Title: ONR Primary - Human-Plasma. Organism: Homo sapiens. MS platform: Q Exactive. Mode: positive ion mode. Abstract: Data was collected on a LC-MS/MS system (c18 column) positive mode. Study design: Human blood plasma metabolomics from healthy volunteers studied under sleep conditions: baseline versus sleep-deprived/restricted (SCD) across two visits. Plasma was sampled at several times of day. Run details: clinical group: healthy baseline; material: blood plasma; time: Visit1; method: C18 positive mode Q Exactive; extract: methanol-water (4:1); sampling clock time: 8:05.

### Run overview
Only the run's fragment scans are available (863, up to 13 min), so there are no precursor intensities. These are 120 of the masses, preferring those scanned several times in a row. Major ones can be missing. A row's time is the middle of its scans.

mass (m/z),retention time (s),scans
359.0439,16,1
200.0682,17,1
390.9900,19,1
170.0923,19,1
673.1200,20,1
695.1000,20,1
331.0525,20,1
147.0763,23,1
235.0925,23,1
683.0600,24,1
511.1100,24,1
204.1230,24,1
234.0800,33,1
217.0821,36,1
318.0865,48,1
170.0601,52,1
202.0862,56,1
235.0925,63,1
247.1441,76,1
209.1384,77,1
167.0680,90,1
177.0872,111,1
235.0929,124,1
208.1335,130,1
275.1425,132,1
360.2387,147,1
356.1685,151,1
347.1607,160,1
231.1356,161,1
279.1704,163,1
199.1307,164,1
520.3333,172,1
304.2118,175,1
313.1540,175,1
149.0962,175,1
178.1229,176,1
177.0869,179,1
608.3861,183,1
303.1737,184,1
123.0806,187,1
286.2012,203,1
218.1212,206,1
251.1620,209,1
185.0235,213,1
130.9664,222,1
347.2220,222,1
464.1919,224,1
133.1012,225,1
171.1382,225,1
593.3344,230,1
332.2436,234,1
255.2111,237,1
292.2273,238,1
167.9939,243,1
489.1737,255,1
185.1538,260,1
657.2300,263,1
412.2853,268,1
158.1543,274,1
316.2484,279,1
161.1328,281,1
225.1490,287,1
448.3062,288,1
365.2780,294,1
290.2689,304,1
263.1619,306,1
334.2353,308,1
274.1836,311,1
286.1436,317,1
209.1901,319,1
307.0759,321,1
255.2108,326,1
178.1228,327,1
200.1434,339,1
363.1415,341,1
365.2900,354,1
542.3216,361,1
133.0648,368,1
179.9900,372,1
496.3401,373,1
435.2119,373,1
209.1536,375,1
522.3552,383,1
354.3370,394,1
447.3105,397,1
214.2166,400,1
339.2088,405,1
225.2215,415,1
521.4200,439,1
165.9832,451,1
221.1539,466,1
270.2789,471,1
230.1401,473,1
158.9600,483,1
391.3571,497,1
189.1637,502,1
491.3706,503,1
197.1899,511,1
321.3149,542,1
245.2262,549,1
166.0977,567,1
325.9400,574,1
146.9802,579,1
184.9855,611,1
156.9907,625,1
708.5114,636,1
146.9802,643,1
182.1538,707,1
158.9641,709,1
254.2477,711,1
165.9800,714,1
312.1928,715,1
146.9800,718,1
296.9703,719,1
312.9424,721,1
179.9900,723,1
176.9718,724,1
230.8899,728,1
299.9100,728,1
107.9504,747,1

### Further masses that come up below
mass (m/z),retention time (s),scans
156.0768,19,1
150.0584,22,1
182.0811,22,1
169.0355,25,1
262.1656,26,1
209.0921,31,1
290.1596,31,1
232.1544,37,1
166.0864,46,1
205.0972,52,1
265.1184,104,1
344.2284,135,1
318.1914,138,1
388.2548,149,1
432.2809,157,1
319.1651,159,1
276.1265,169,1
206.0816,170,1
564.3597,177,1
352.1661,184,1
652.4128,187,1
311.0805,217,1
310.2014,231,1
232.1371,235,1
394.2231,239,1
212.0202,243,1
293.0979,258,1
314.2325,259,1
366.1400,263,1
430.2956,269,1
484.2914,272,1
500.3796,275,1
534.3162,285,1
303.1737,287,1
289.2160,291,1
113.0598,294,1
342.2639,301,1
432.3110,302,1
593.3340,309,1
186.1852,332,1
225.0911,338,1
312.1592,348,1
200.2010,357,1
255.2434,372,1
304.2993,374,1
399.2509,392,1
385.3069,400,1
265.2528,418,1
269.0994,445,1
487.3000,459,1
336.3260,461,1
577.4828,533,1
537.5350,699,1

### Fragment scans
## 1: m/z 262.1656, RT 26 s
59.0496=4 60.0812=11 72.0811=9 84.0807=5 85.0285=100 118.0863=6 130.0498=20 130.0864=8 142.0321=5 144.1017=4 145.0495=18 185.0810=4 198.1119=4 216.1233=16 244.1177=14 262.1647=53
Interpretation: CAR 5:0;O, C12H23NO5, [M+H]+; acylcarnitine by its class-specific fragments. The places of the oxygens and of any double bond are not determined.
Fragment ions:
262.1647 precursor
216.1233 C10H18NO4+ loss of C2H6O
145.0495 C6H9O4+
144.1017 C7H14NO2+
130.0864 C6H12NO2+
130.0498 C5H8NO3+
118.0863 C5H12NO2+
85.0285 C4H5O2+
84.0807 C5H10N+
72.0811 C4H10N+
60.0812 C3H10N+
59.0496 C3H7O+

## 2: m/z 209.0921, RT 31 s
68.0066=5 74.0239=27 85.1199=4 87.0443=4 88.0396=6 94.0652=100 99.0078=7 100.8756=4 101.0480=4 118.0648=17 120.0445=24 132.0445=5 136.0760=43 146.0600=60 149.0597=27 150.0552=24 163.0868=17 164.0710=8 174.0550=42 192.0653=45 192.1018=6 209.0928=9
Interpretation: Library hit: Kynurenine; C10H12N2O3; [M+H]+; Nc1ccccc1C(=O)CC(N)C(=O)O.
Fragment ions:
209.0928 precursor
192.0653 C10H10NO3+ loss of NH3
174.0550 C10H8NO2+ loss of H2O + NH3
164.0710 C9H10NO2+ loss of CH3NO
163.0868 C9H11N2O+ loss of CH2O2
150.0552 C8H8NO2+ loss of C2H5NO
146.0600 C9H8NO+ loss of CH5NO2
136.0760 C8H10NO+ (piece *CC(=O)c1ccccc1N)
132.0445 C8H6NO+ loss of C2H7NO2
120.0445 C7H6NO+ (piece *C(=O)c1ccccc1N)
118.0648 C8H8N+ loss of C2H5NO3
99.0078 C4H3O3+
94.0652 C6H8N+ (piece *c1ccccc1N)
88.0396 C3H6NO2+
74.0239 C2H4NO2+

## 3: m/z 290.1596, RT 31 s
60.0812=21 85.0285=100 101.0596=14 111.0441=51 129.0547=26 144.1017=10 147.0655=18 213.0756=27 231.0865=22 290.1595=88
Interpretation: C13H23NO6, seen as [M+H]+: CAR 6:1;O2.
Fragment ions:
290.1595 precursor
231.0865 C10H15O6+ loss of C3H9N
213.0756 C10H13O5+
144.1017 C7H14NO2+
129.0547 C6H9O3+
111.0441 C6H7O2+
101.0596 C5H9O2+
85.0285 C4H5O2+
60.0812 C3H10N+

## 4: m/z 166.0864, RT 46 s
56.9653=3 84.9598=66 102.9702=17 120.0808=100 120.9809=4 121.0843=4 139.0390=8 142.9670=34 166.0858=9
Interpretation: [M+H]+ of C9H11NO2, probably Phenylalanine, NC(Cc1ccccc1)C(=O)O. Much of the strong signal is not assigned to this ion.

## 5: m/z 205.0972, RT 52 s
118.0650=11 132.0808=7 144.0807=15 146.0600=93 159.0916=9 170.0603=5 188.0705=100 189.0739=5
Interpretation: Neutral formula C11H12N2O2 ([M+H]+); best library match Tryptophan, SMILES NC(Cc1c[nH]c2ccccc12)C(=O)O. Alternative with the same formula: O=C(O)CNCc1c[nH]c2ccccc12.
Fragment ions:
188.0705 C11H10NO2+ loss of NH3
170.0603 C11H8NO+ loss of H2O + NH3
159.0916 C10H11N2+ loss of CH2O2
146.0600 C9H8NO+ loss of C2H5NO
144.0807 C10H10N+ loss of CH3NO2
132.0808 C9H10N+ loss of C2H3NO2
118.0650 C8H8N+ loss of C3H5NO2

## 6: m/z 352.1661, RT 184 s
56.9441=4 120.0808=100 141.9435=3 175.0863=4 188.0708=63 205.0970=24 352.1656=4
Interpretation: [M+H]+ of C20H21N3O3: H-phe-trp-oh, NC(Cc1ccccc1)C(=O)NC(Cc1c[nH]c2ccccc12)C(=O)O, or an isomer much like it. Likely class: Carboxylic acids and derivatives.
Fragment ions:
352.1656 precursor
205.0970 C11H13N2O2+
188.0708 C11H10NO2+
175.0863 C10H11N2O+
120.0808 C8H10N+

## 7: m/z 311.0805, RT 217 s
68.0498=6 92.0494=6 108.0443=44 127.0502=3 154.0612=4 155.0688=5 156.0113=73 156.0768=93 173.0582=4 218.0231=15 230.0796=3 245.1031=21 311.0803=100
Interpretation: C12H14N4O4S, seen as [M+H]+. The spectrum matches Sulfadimethoxine, COc1cc(NS(=O)(=O)c2ccc(N)cc2)nc(OC)n1 (MSI level 2). The spectrum does not separate it from Sulfadoxine (COc1ncnc(NS(=O)(=O)c2ccc(N)cc2)c1OC).
Fragment ions:
311.0803 precursor
245.1031 C12H13N4O2+ loss of H2O2S
218.0231 C6H8N3O4S+ loss of C6H7N
156.0768 C6H10N3O2+
156.0113 C6H6NO2S+
154.0612 C6H8N3O2+
127.0502 C5H7N2O2+
108.0443 C6H6NO+
92.0494 C6H6N+

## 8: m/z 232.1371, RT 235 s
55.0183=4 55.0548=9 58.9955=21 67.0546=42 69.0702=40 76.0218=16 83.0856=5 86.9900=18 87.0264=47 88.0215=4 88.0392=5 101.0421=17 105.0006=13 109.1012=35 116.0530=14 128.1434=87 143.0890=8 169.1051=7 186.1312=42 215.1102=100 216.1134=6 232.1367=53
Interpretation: [M+H]+ of C11H21NO2S, probably 2-heptyl-1,3-thiazolidine-4-carboxylic acid, CCCCCCCC1NC(C(=O)O)CS1.
Fragment ions:
232.1367 precursor
215.1102 C11H19O2S+ loss of NH3
186.1312 C10H20NS+ loss of CH2O2
169.1051 C10H17S+ loss of CH5NO2
143.0890 C8H15S+ loss of C3H7NO2
128.1434 C8H18N+
116.0530 C5H10NS+
109.1012 C8H13+
105.0006 C3H5O2S+
101.0421 C5H9S+
88.0392 C3H6NO2+
88.0215 C3H6NS+
87.0264 C4H7S+
86.9900 C3H3OS+
83.0856 C6H11+
76.0218 C2H6NS+
69.0702 C5H9+
67.0546 C5H7+
58.9955 C2H3S+
55.0548 C4H7+
55.0183 C3H3O+
Candidates for C11H21NO2S [M+H]+, with the chance of each:
2-heptyl-1,3-thiazolidine-4-carboxylic acid, CCCCCCCC1NC(C(=O)O)CS1 (0.71)
2-heptan-3-yl-1,3-thiazolidine-4-carboxylic acid, CCCCC(CC)C1NC(C(=O)O)CS1 (0.03)
none of these (0.26)

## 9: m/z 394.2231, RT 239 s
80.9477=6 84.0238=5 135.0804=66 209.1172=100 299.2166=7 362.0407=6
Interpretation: [M+NH4]+ of C21H28O6, probably Bisphenol A bis(2,3-dihydroxypropyl) ether, CC(C)(c1ccc(OCC(O)CO)cc1)c1ccc(OCC(O)CO)cc1.
Fragment ions:
209.1172 C12H17O3+ (piece *C(C)(C)c1ccc(OCC(O)CO)cc1)
135.0804 C9H11O+
Candidates for C21H28O6 [M+NH4]+, with the chance of each:
Bisphenol A bis(2,3-dihydroxypropyl) ether, CC(C)(c1ccc(OCC(O)CO)cc1)c1ccc(OCC(O)CO)cc1 (0.79)
none of these (0.21)

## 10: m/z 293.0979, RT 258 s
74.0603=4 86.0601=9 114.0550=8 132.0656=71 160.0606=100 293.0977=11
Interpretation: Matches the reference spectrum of EDTA. Formula C10H16N2O8, ion [M+H]+, structure O=C(O)CN(CCN(CC(=O)O)CC(=O)O)CC(=O)O.
Fragment ions:
293.0977 precursor
160.0606 C6H10NO4+ (piece *CCN(CC(=O)O)CC(=O)O)
132.0656 C5H10NO3+
114.0550 C5H8NO2+
86.0601 C4H8NO+
74.0603 C3H8NO+

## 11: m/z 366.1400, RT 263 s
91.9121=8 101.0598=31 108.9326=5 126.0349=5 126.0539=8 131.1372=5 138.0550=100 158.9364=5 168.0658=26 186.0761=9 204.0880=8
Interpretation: [M+H-H2O]+ of C14H25NO11; a weak lead is Gal.beta.1-4GlcNAc, CC(=O)NC1C(O)OC(CO)C(OC2OC(CO)C(O)C(O)C2O)C1O or something close to it.
Fragment ions:
186.0761 C8H12NO4+
168.0658 C8H10NO3+
138.0550 C7H8NO2+
101.0598 C5H9O2+

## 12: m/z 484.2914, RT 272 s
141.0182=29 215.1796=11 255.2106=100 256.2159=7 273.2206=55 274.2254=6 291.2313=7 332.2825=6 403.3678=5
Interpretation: [M+NH4]+ of C25H38O8; probably Androsterone glucuronide, CC12CCC3C(CCC4CC(OC5OC(C(=O)O)C(O)C(O)C5O)CCC43C)C1CCC2=O or a near isomer.
Fragment ions:
291.2313 C19H31O2+
273.2206 C19H29O+
255.2106 C19H27+
215.1796 C16H23+
141.0182 C6H5O4+

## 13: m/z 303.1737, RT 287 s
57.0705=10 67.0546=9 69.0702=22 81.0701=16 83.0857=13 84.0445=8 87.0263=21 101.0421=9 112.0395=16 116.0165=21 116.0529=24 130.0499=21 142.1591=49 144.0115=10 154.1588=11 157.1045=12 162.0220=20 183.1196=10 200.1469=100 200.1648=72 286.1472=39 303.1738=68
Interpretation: [M+H]+ of C14H26N2O3S; probably 2-[(2-octyl-1,3-thiazolidine-4-carbonyl)amino]acetic acid, CCCCCCCCC1NC(C(=O)NCC(=O)O)CS1 or a near isomer.
Fragment ions:
303.1738 precursor
286.1472 C14H24NO3S+ loss of NH3
200.1648 C11H22NO2+
200.1469 C11H22NS+
183.1196 C11H19S+
162.0220 C5H8NO3S+
157.1045 C9H17S+
154.1588 C10H20N+
144.0115 C5H6NO2S+
142.1591 C9H20N+
130.0499 C5H8NO3+
116.0529 C5H10NS+
116.0165 C4H6NOS+
112.0395 C5H6NO2+
101.0421 C5H9S+
87.0263 C4H7S+
84.0445 C4H6NO+
83.0857 C6H11+
81.0701 C6H9+
69.0702 C5H9+
67.0546 C5H7+
57.0705 C4H9+

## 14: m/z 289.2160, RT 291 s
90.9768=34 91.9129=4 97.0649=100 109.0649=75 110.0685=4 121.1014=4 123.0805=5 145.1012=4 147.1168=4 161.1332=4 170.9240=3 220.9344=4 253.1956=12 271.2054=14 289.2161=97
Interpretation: Tentatively Testosterone, CC12CCC(=O)C=C1CCC1C2CCC2(C)C(O)CCC12 (C19H28O2, [M+H]+). Likely class: Steroids and steroid derivatives.
Fragment ions:
289.2161 precursor
271.2054 C19H27O+ loss of H2O
253.1956 C19H25+ loss of 2 H2O
161.1332 C12H17+
147.1168 C11H15+
145.1012 C11H13+
123.0805 C8H11O+
109.0649 C7H9O+
97.0649 C6H9O+
Candidates for C19H28O2 [M+H]+, with the chance of each:
Testosterone, CC12CCC(=O)C=C1CCC1C2CCC2(C)C(O)CCC12 (0.62)
CC1CC2C(CCC3=CC(=O)CCC32C)C2CCC(O)C12 (0.04)
none of these (0.34)

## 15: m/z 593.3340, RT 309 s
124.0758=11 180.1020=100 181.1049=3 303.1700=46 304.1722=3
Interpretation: Tentatively Urobilinogen, CCC1=C(C)C(Cc2[nH]c(Cc3[nH]c(CC4NC(=O)C(C)=C4CC)c(C)c3CCC(=O)O)c(CCC(=O)O)c2C)NC1=O (C33H44N4O6, [M+H]+). Likely class: Tetrapyrroles and derivatives.
Fragment ions:
303.1700 C17H23N2O3+
180.1020 C10H14NO2+
124.0758 C7H10NO+
Candidates for C33H44N4O6 [M+H]+, with the chance of each:
Urobilinogen, CCC1=C(C)C(Cc2[nH]c(Cc3[nH]c(CC4NC(=O)C(C)=C4CC)c(C)c3CCC(=O)O)c(CCC(=O)O)c2C)NC1=O (0.64)
CCC1=C(C)C(Cc2[nH]c(Cc3[nH]c(CC4NC(=O)C(CC)=C4C)c(C)c3CCC(=O)O)c(CCC(=O)O)c2C)NC1=O (0.06)
none of these (0.30)

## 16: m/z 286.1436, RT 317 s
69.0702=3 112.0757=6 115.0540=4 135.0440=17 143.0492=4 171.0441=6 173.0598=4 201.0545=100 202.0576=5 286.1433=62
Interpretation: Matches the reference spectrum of Piperine. Formula C17H19NO3, ion [M+H]+, structure O=C(C=CC=Cc1ccc2c(c1)OCO2)N1CCCCC1.
Fragment ions:
286.1433 precursor
201.0545 C12H9O3+ (piece *C(=O)C=CC=Cc1ccc2c(c1)OCO2)
173.0598 C11H9O2+ (piece *C=CC=Cc1ccc2c(c1)OCO2)
171.0441 C11H7O2+
143.0492 C10H7O+
135.0440 C8H7O2+
115.0540 C9H7+
112.0757 C6H10NO+ (piece *C(=O)N1CCCCC1)
69.0702 C5H9+

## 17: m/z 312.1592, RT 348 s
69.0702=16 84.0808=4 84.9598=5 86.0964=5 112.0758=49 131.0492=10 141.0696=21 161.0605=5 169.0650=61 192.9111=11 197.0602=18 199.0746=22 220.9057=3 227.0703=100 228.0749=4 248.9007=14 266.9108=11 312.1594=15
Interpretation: [M+H]+ of C19H21NO3, probably Piperettine, O=C(C=CC=CC=Cc1ccc2c(c1)OCO2)N1CCCCC1.
Fragment ions:
312.1594 precursor
227.0703 C14H11O3+ (piece *C(=O)C=CC=CC=Cc1ccc2c(c1)OCO2)
199.0746 C13H11O2+ (piece *C=CC=CC=Cc1ccc2c(c1)OCO2)
197.0602 C13H9O2+
169.0650 C12H9O+
161.0605 C10H9O2+
141.0696 C11H9+
131.0492 C9H7O+
112.0758 C6H10NO+ (piece *C(=O)N1CCCCC1)
86.0964 C5H12N+ (piece *N1CCCCC1)
84.0808 C5H10N+ tetrahydropyridinium (piperidine type)
69.0702 C5H9+
Candidates for C19H21NO3 [M+H]+, with the chance of each:
Piperettine, O=C(C=CC=CC=Cc1ccc2c(c1)OCO2)N1CCCCC1 (0.71)
none of these (0.29)

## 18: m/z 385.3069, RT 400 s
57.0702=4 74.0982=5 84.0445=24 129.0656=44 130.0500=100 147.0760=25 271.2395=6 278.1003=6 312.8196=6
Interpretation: [M+H]+ of C21H40N2O4; probably Gln-C16:0, CCCCCCCCCCCCCCCC(=O)NC(CCC(N)=O)C(=O)O or a near isomer.
Fragment ions:
147.0760 C5H11N2O3+
130.0500 C5H8NO3+
129.0656 C5H9N2O2+
84.0445 C4H6NO+
57.0702 C4H9+

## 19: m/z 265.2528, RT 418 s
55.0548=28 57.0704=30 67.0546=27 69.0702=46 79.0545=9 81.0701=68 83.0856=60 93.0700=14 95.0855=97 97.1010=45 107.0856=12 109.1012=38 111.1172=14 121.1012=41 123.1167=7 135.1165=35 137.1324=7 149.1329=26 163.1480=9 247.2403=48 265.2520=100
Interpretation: FA 18:1, C18H34O2, [M+H-H2O]+ (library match).
Fragment ions:
265.2520 precursor
163.1480 C12H19+
149.1329 C11H17+
137.1324 C10H17+
135.1165 C10H15+
123.1167 C9H15+
121.1012 C9H13+
111.1172 C8H15+
109.1012 C8H13+
107.0856 C8H11+
97.1010 C7H13+
95.0855 C7H11+
93.0700 C7H9+
83.0856 C6H11+
81.0701 C6H9+
79.0545 C6H7+
69.0702 C5H9+
67.0546 C5H7+
57.0704 C4H9+
55.0548 C4H7+

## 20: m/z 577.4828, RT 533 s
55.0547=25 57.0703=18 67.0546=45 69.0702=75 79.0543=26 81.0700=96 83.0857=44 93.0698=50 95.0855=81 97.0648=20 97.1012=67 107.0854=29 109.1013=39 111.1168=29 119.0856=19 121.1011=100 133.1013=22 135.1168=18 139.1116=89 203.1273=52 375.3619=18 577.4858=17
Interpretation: Tentatively the lipid FA 36:3;O4 (C36H66O6, [M+H-H2O]+).
Fragment ions:
577.4858 precursor
375.3619 C26H47O+
203.1273 C10H19O4+
139.1116 C9H15O+
135.1168 C10H15+
133.1013 C10H13+
121.1011 C9H13+
119.0856 C9H11+
111.1168 C8H15+
109.1013 C8H13+
107.0854 C8H11+
97.1012 C7H13+
97.0648 C6H9O+
95.0855 C7H11+
93.0698 C7H9+
83.0857 C6H11+
81.0700 C6H9+
79.0543 C6H7+
69.0702 C5H9+
67.0546 C5H7+
57.0703 C4H9+
55.0547 C4H7+

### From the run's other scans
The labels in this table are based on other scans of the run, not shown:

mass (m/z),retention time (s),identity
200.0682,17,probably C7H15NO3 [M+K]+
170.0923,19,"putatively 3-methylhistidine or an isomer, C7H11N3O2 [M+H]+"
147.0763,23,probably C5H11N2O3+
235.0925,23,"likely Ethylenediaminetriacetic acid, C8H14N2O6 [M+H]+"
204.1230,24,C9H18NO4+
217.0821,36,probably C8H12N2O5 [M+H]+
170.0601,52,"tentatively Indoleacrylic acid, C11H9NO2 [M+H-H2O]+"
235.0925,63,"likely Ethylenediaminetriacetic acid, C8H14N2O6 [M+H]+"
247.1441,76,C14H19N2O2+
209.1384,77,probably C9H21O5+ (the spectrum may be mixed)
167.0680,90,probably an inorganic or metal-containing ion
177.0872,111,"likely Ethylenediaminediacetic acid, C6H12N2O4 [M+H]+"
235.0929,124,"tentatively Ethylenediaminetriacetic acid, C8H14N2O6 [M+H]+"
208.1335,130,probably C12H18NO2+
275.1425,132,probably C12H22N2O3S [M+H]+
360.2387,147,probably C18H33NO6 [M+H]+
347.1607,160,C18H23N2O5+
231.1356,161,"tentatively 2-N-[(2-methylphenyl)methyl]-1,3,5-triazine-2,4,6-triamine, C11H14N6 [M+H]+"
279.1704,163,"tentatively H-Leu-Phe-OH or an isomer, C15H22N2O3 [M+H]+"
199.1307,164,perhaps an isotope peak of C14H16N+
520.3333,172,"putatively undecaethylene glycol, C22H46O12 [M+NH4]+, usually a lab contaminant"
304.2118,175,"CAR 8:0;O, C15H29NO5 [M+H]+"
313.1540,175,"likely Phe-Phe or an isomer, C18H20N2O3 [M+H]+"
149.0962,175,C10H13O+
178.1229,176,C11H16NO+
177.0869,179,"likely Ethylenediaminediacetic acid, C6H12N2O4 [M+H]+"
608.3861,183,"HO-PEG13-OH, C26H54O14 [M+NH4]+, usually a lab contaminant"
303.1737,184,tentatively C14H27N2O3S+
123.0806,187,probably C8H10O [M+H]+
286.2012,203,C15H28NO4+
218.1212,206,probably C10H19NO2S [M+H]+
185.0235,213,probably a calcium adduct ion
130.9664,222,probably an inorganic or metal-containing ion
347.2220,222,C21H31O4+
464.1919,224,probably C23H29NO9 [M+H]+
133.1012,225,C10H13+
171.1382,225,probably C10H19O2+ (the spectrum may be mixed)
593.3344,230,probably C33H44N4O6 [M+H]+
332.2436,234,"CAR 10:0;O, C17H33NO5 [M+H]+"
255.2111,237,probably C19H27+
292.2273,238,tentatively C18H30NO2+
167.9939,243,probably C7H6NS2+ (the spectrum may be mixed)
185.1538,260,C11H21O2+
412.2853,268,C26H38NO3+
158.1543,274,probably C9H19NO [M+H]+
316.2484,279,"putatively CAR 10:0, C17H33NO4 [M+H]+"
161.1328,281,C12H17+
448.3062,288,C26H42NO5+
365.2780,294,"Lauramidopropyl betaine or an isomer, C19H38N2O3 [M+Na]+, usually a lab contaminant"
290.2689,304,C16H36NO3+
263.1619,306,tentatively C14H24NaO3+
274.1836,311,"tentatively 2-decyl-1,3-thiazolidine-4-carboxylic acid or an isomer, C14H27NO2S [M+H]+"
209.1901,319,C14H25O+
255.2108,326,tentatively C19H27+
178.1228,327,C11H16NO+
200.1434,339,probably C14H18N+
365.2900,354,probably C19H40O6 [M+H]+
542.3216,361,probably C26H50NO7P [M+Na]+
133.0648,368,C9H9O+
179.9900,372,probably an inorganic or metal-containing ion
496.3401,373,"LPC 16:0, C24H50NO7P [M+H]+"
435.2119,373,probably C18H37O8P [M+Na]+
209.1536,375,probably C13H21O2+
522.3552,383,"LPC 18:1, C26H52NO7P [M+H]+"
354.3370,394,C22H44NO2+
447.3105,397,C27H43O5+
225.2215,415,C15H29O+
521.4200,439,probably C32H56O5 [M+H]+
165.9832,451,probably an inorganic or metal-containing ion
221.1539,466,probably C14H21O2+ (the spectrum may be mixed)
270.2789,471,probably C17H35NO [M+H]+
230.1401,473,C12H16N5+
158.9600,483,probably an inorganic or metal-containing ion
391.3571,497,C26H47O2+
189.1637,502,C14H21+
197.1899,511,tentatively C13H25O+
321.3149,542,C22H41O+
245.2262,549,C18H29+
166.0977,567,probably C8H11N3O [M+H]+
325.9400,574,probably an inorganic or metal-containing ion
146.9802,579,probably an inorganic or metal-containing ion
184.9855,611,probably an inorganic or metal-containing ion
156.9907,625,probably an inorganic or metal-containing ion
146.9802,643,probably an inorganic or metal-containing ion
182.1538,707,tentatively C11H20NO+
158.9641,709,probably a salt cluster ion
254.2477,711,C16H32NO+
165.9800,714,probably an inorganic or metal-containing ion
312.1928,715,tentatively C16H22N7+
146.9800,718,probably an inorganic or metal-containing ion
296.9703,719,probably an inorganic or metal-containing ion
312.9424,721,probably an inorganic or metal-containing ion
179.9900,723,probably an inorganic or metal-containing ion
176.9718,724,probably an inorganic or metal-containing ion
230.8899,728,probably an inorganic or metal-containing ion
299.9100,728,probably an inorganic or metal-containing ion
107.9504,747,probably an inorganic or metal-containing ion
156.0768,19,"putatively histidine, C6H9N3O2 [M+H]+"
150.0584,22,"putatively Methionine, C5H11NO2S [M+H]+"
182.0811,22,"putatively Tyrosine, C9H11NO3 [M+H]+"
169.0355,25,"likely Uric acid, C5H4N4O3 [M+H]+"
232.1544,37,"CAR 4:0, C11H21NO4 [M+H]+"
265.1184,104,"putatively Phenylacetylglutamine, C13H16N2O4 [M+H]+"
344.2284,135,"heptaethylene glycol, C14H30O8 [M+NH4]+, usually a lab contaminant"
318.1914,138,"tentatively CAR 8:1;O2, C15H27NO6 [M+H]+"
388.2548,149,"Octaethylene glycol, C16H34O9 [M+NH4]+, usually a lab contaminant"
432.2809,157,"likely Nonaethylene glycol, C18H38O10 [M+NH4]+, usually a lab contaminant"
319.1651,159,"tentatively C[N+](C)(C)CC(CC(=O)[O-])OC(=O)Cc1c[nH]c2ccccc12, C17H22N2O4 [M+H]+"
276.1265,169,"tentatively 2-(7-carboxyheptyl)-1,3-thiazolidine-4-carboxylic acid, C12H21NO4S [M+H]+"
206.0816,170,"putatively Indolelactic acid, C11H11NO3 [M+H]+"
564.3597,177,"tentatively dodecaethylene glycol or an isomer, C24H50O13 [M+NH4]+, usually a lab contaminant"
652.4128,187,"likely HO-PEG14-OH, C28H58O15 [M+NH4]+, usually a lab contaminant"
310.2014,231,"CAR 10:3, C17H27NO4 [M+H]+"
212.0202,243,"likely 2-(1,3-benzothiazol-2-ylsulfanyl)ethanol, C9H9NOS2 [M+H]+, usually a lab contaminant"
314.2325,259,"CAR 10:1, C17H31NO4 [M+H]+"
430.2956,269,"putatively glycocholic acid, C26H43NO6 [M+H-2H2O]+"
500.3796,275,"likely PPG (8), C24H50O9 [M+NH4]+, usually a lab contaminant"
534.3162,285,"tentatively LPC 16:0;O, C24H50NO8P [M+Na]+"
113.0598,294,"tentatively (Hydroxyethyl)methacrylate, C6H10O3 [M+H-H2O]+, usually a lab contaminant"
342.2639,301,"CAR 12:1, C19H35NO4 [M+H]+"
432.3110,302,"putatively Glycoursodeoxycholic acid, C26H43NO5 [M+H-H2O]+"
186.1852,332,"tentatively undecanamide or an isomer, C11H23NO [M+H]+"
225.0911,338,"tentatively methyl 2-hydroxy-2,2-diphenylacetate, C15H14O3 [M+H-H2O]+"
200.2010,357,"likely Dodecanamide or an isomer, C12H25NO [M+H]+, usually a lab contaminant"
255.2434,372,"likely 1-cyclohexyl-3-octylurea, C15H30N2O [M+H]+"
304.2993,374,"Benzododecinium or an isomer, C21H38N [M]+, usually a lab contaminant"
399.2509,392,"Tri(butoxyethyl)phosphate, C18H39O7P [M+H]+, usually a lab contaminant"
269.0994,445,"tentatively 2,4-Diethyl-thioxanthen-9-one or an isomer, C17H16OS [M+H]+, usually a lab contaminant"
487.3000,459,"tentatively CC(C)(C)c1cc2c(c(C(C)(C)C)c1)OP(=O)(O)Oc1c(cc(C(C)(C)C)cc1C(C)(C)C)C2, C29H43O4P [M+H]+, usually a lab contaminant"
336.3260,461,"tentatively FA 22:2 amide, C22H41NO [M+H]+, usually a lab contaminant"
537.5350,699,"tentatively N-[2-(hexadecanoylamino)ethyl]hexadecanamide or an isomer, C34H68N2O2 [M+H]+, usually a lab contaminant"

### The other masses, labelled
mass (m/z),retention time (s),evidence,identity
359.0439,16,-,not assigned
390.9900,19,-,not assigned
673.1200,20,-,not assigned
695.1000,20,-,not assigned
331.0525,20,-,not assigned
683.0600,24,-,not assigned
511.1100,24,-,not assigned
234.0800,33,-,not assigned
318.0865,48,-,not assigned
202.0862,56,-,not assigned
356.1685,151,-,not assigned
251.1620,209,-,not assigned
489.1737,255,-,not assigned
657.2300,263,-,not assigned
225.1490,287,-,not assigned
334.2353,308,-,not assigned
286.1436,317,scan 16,"putatively Piperine, C17H19NO3 [M+H]+"
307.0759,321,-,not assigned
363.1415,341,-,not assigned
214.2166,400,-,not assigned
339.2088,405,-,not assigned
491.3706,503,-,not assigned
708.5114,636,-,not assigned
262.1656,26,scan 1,"CAR 5:0;O, C12H23NO5 [M+H]+"
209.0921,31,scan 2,"putatively Kynurenine, C10H12N2O3 [M+H]+"
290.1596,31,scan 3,"putatively CAR 6:1;O2, C13H23NO6 [M+H]+"
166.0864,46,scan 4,"likely Phenylalanine, C9H11NO2 [M+H]+ (the spectrum may be mixed)"
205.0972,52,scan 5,"putatively Tryptophan or an isomer, C11H12N2O2 [M+H]+"
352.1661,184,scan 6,"H-phe-trp-oh or an isomer, C20H21N3O3 [M+H]+"
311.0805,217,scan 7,"putatively Sulfadimethoxine or an isomer, C12H14N4O4S [M+H]+, often an added standard"
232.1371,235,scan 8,"likely 2-heptyl-1,3-thiazolidine-4-carboxylic acid, C11H21NO2S [M+H]+"
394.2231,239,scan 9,"likely Bisphenol A bis(2,3-dihydroxypropyl) ether, C21H28O6 [M+NH4]+, usually a lab contaminant"
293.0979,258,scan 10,"putatively EDTA, C10H16N2O8 [M+H]+, usually a lab contaminant"
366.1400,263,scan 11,"tentatively Gal.beta.1-4GlcNAc or an isomer, C14H25NO11 [M+H-H2O]+"
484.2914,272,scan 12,"likely Androsterone glucuronide or an isomer, C25H38O8 [M+NH4]+"
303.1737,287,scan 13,"likely 2-[(2-octyl-1,3-thiazolidine-4-carbonyl)amino]acetic acid or an isomer, C14H26N2O3S [M+H]+"
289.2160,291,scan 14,"tentatively Testosterone, C19H28O2 [M+H]+"
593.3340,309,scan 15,"tentatively Urobilinogen, C33H44N4O6 [M+H]+"
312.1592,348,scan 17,"likely Piperettine, C19H21NO3 [M+H]+"
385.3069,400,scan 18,"likely Gln-C16:0 or an isomer, C21H40N2O4 [M+H]+"
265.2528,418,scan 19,"putatively FA 18:1, C18H34O2 [M+H-H2O]+"
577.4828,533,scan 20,"tentatively FA 36:3;O4, C36H66O6 [M+H-H2O]+"

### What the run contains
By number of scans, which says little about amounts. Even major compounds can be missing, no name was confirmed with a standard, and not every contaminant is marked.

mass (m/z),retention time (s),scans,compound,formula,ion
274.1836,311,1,"tentatively 2-decyl-1,3-thiazolidine-4-carboxylic acid or an isomer",C14H27NO2S,[M+H]+
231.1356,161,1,"tentatively 2-N-[(2-methylphenyl)methyl]-1,3,5-triazine-2,4,6-triamine",C11H14N6,[M+H]+
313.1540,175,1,likely Phe-Phe or an isomer,C18H20N2O3,[M+H]+
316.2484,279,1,putatively CAR 10:0,C17H33NO4,[M+H]+
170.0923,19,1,putatively 3-methylhistidine or an isomer,C7H11N3O2,[M+H]+
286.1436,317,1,putatively Piperine,C17H19NO3,[M+H]+
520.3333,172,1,"putatively undecaethylene glycol, usually a lab contaminant",C22H46O12,[M+NH4]+
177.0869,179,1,likely Ethylenediaminediacetic acid,C6H12N2O4,[M+H]+
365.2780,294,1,"Lauramidopropyl betaine or an isomer, usually a lab contaminant",C19H38N2O3,[M+Na]+
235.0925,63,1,likely Ethylenediaminetriacetic acid,C8H14N2O6,[M+H]+
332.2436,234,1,CAR 10:0;O,C17H33NO5,[M+H]+
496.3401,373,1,LPC 16:0,C24H50NO7P,[M+H]+
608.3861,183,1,"HO-PEG13-OH, usually a lab contaminant",C26H54O14,[M+NH4]+
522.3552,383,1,LPC 18:1,C26H52NO7P,[M+H]+
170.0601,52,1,tentatively Indoleacrylic acid,C11H9NO2,[M+H-H2O]+
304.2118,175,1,CAR 8:0;O,C15H29NO5,[M+H]+
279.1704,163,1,tentatively H-Leu-Phe-OH or an isomer,C15H22N2O3,[M+H]+
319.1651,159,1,tentatively C[N+](C)(C)CC(CC(=O)[O-])OC(=O)Cc1c[nH]c2ccccc12,C17H22N2O4,[M+H]+
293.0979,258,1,"putatively EDTA, usually a lab contaminant",C10H16N2O8,[M+H]+
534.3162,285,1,tentatively LPC 16:0;O,C24H50NO8P,[M+Na]+
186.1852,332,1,tentatively undecanamide or an isomer,C11H23NO,[M+H]+
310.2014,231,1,CAR 10:3,C17H27NO4,[M+H]+
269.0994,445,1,"tentatively 2,4-Diethyl-thioxanthen-9-one or an isomer, usually a lab contaminant",C17H16OS,[M+H]+
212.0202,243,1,"likely 2-(1,3-benzothiazol-2-ylsulfanyl)ethanol, usually a lab contaminant",C9H9NOS2,[M+H]+
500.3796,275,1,"likely PPG (8), usually a lab contaminant",C24H50O9,[M+NH4]+
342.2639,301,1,CAR 12:1,C19H35NO4,[M+H]+
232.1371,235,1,"likely 2-heptyl-1,3-thiazolidine-4-carboxylic acid",C11H21NO2S,[M+H]+
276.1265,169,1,"tentatively 2-(7-carboxyheptyl)-1,3-thiazolidine-4-carboxylic acid",C12H21NO4S,[M+H]+
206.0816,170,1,putatively Indolelactic acid,C11H11NO3,[M+H]+
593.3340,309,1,tentatively Urobilinogen,C33H44N4O6,[M+H]+
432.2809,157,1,"likely Nonaethylene glycol, usually a lab contaminant",C18H38O10,[M+NH4]+
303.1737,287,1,"likely 2-[(2-octyl-1,3-thiazolidine-4-carbonyl)amino]acetic acid or an isomer",C14H26N2O3S,[M+H]+
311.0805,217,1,"putatively Sulfadimethoxine or an isomer, often an added standard",C12H14N4O4S,[M+H]+
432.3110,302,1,putatively Glycoursodeoxycholic acid,C26H43NO5,[M+H-H2O]+
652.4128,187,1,"likely HO-PEG14-OH, usually a lab contaminant",C28H58O15,[M+NH4]+
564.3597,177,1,"tentatively dodecaethylene glycol or an isomer, usually a lab contaminant",C24H50O13,[M+NH4]+
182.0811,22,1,putatively Tyrosine,C9H11NO3,[M+H]+
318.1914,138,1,tentatively CAR 8:1;O2,C15H27NO6,[M+H]+
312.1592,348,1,likely Piperettine,C19H21NO3,[M+H]+
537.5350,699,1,"tentatively N-[2-(hexadecanoylamino)ethyl]hexadecanamide or an isomer, usually a lab contaminant",C34H68N2O2,[M+H]+
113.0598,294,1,"tentatively (Hydroxyethyl)methacrylate, usually a lab contaminant",C6H10O3,[M+H-H2O]+
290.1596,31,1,putatively CAR 6:1;O2,C13H23NO6,[M+H]+
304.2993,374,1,"Benzododecinium or an isomer, usually a lab contaminant",C21H38N,[M]+
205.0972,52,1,putatively Tryptophan or an isomer,C11H12N2O2,[M+H]+
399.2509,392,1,"Tri(butoxyethyl)phosphate, usually a lab contaminant",C18H39O7P,[M+H]+
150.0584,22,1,putatively Methionine,C5H11NO2S,[M+H]+
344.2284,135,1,"heptaethylene glycol, usually a lab contaminant",C14H30O8,[M+NH4]+
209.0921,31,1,putatively Kynurenine,C10H12N2O3,[M+H]+
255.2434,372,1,likely 1-cyclohexyl-3-octylurea,C15H30N2O,[M+H]+
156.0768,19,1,putatively histidine,C6H9N3O2,[M+H]+
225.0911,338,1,"tentatively methyl 2-hydroxy-2,2-diphenylacetate",C15H14O3,[M+H-H2O]+
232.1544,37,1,CAR 4:0,C11H21NO4,[M+H]+
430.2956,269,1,putatively glycocholic acid,C26H43NO6,[M+H-2H2O]+
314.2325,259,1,CAR 10:1,C17H31NO4,[M+H]+
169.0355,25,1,likely Uric acid,C5H4N4O3,[M+H]+
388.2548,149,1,"Octaethylene glycol, usually a lab contaminant",C16H34O9,[M+NH4]+
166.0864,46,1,likely Phenylalanine (the spectrum may be mixed),C9H11NO2,[M+H]+
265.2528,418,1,putatively FA 18:1,C18H34O2,[M+H-H2O]+
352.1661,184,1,H-phe-trp-oh or an isomer,C20H21N3O3,[M+H]+
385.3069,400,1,likely Gln-C16:0 or an isomer,C21H40N2O4,[M+H]+
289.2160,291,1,tentatively Testosterone,C19H28O2,[M+H]+
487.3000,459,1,"tentatively CC(C)(C)c1cc2c(c(C(C)(C)C)c1)OP(=O)(O)Oc1c(cc(C(C)(C)C)cc1C(C)(C)C)C2, usually a lab contaminant",C29H43O4P,[M+H]+
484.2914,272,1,likely Androsterone glucuronide or an isomer,C25H38O8,[M+NH4]+
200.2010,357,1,"likely Dodecanamide or an isomer, usually a lab contaminant",C12H25NO,[M+H]+
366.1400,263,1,tentatively Gal.beta.1-4GlcNAc or an isomer,C14H25NO11,[M+H-H2O]+
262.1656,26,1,CAR 5:0;O,C12H23NO5,[M+H]+
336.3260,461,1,"tentatively FA 22:2 amide, usually a lab contaminant",C22H41NO,[M+H]+
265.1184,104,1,putatively Phenylacetylglutamine,C13H16N2O4,[M+H]+
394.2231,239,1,"likely Bisphenol A bis(2,3-dihydroxypropyl) ether, usually a lab contaminant",C21H28O6,[M+NH4]+
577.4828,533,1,tentatively FA 36:3;O4,C36H66O6,[M+H-H2O]+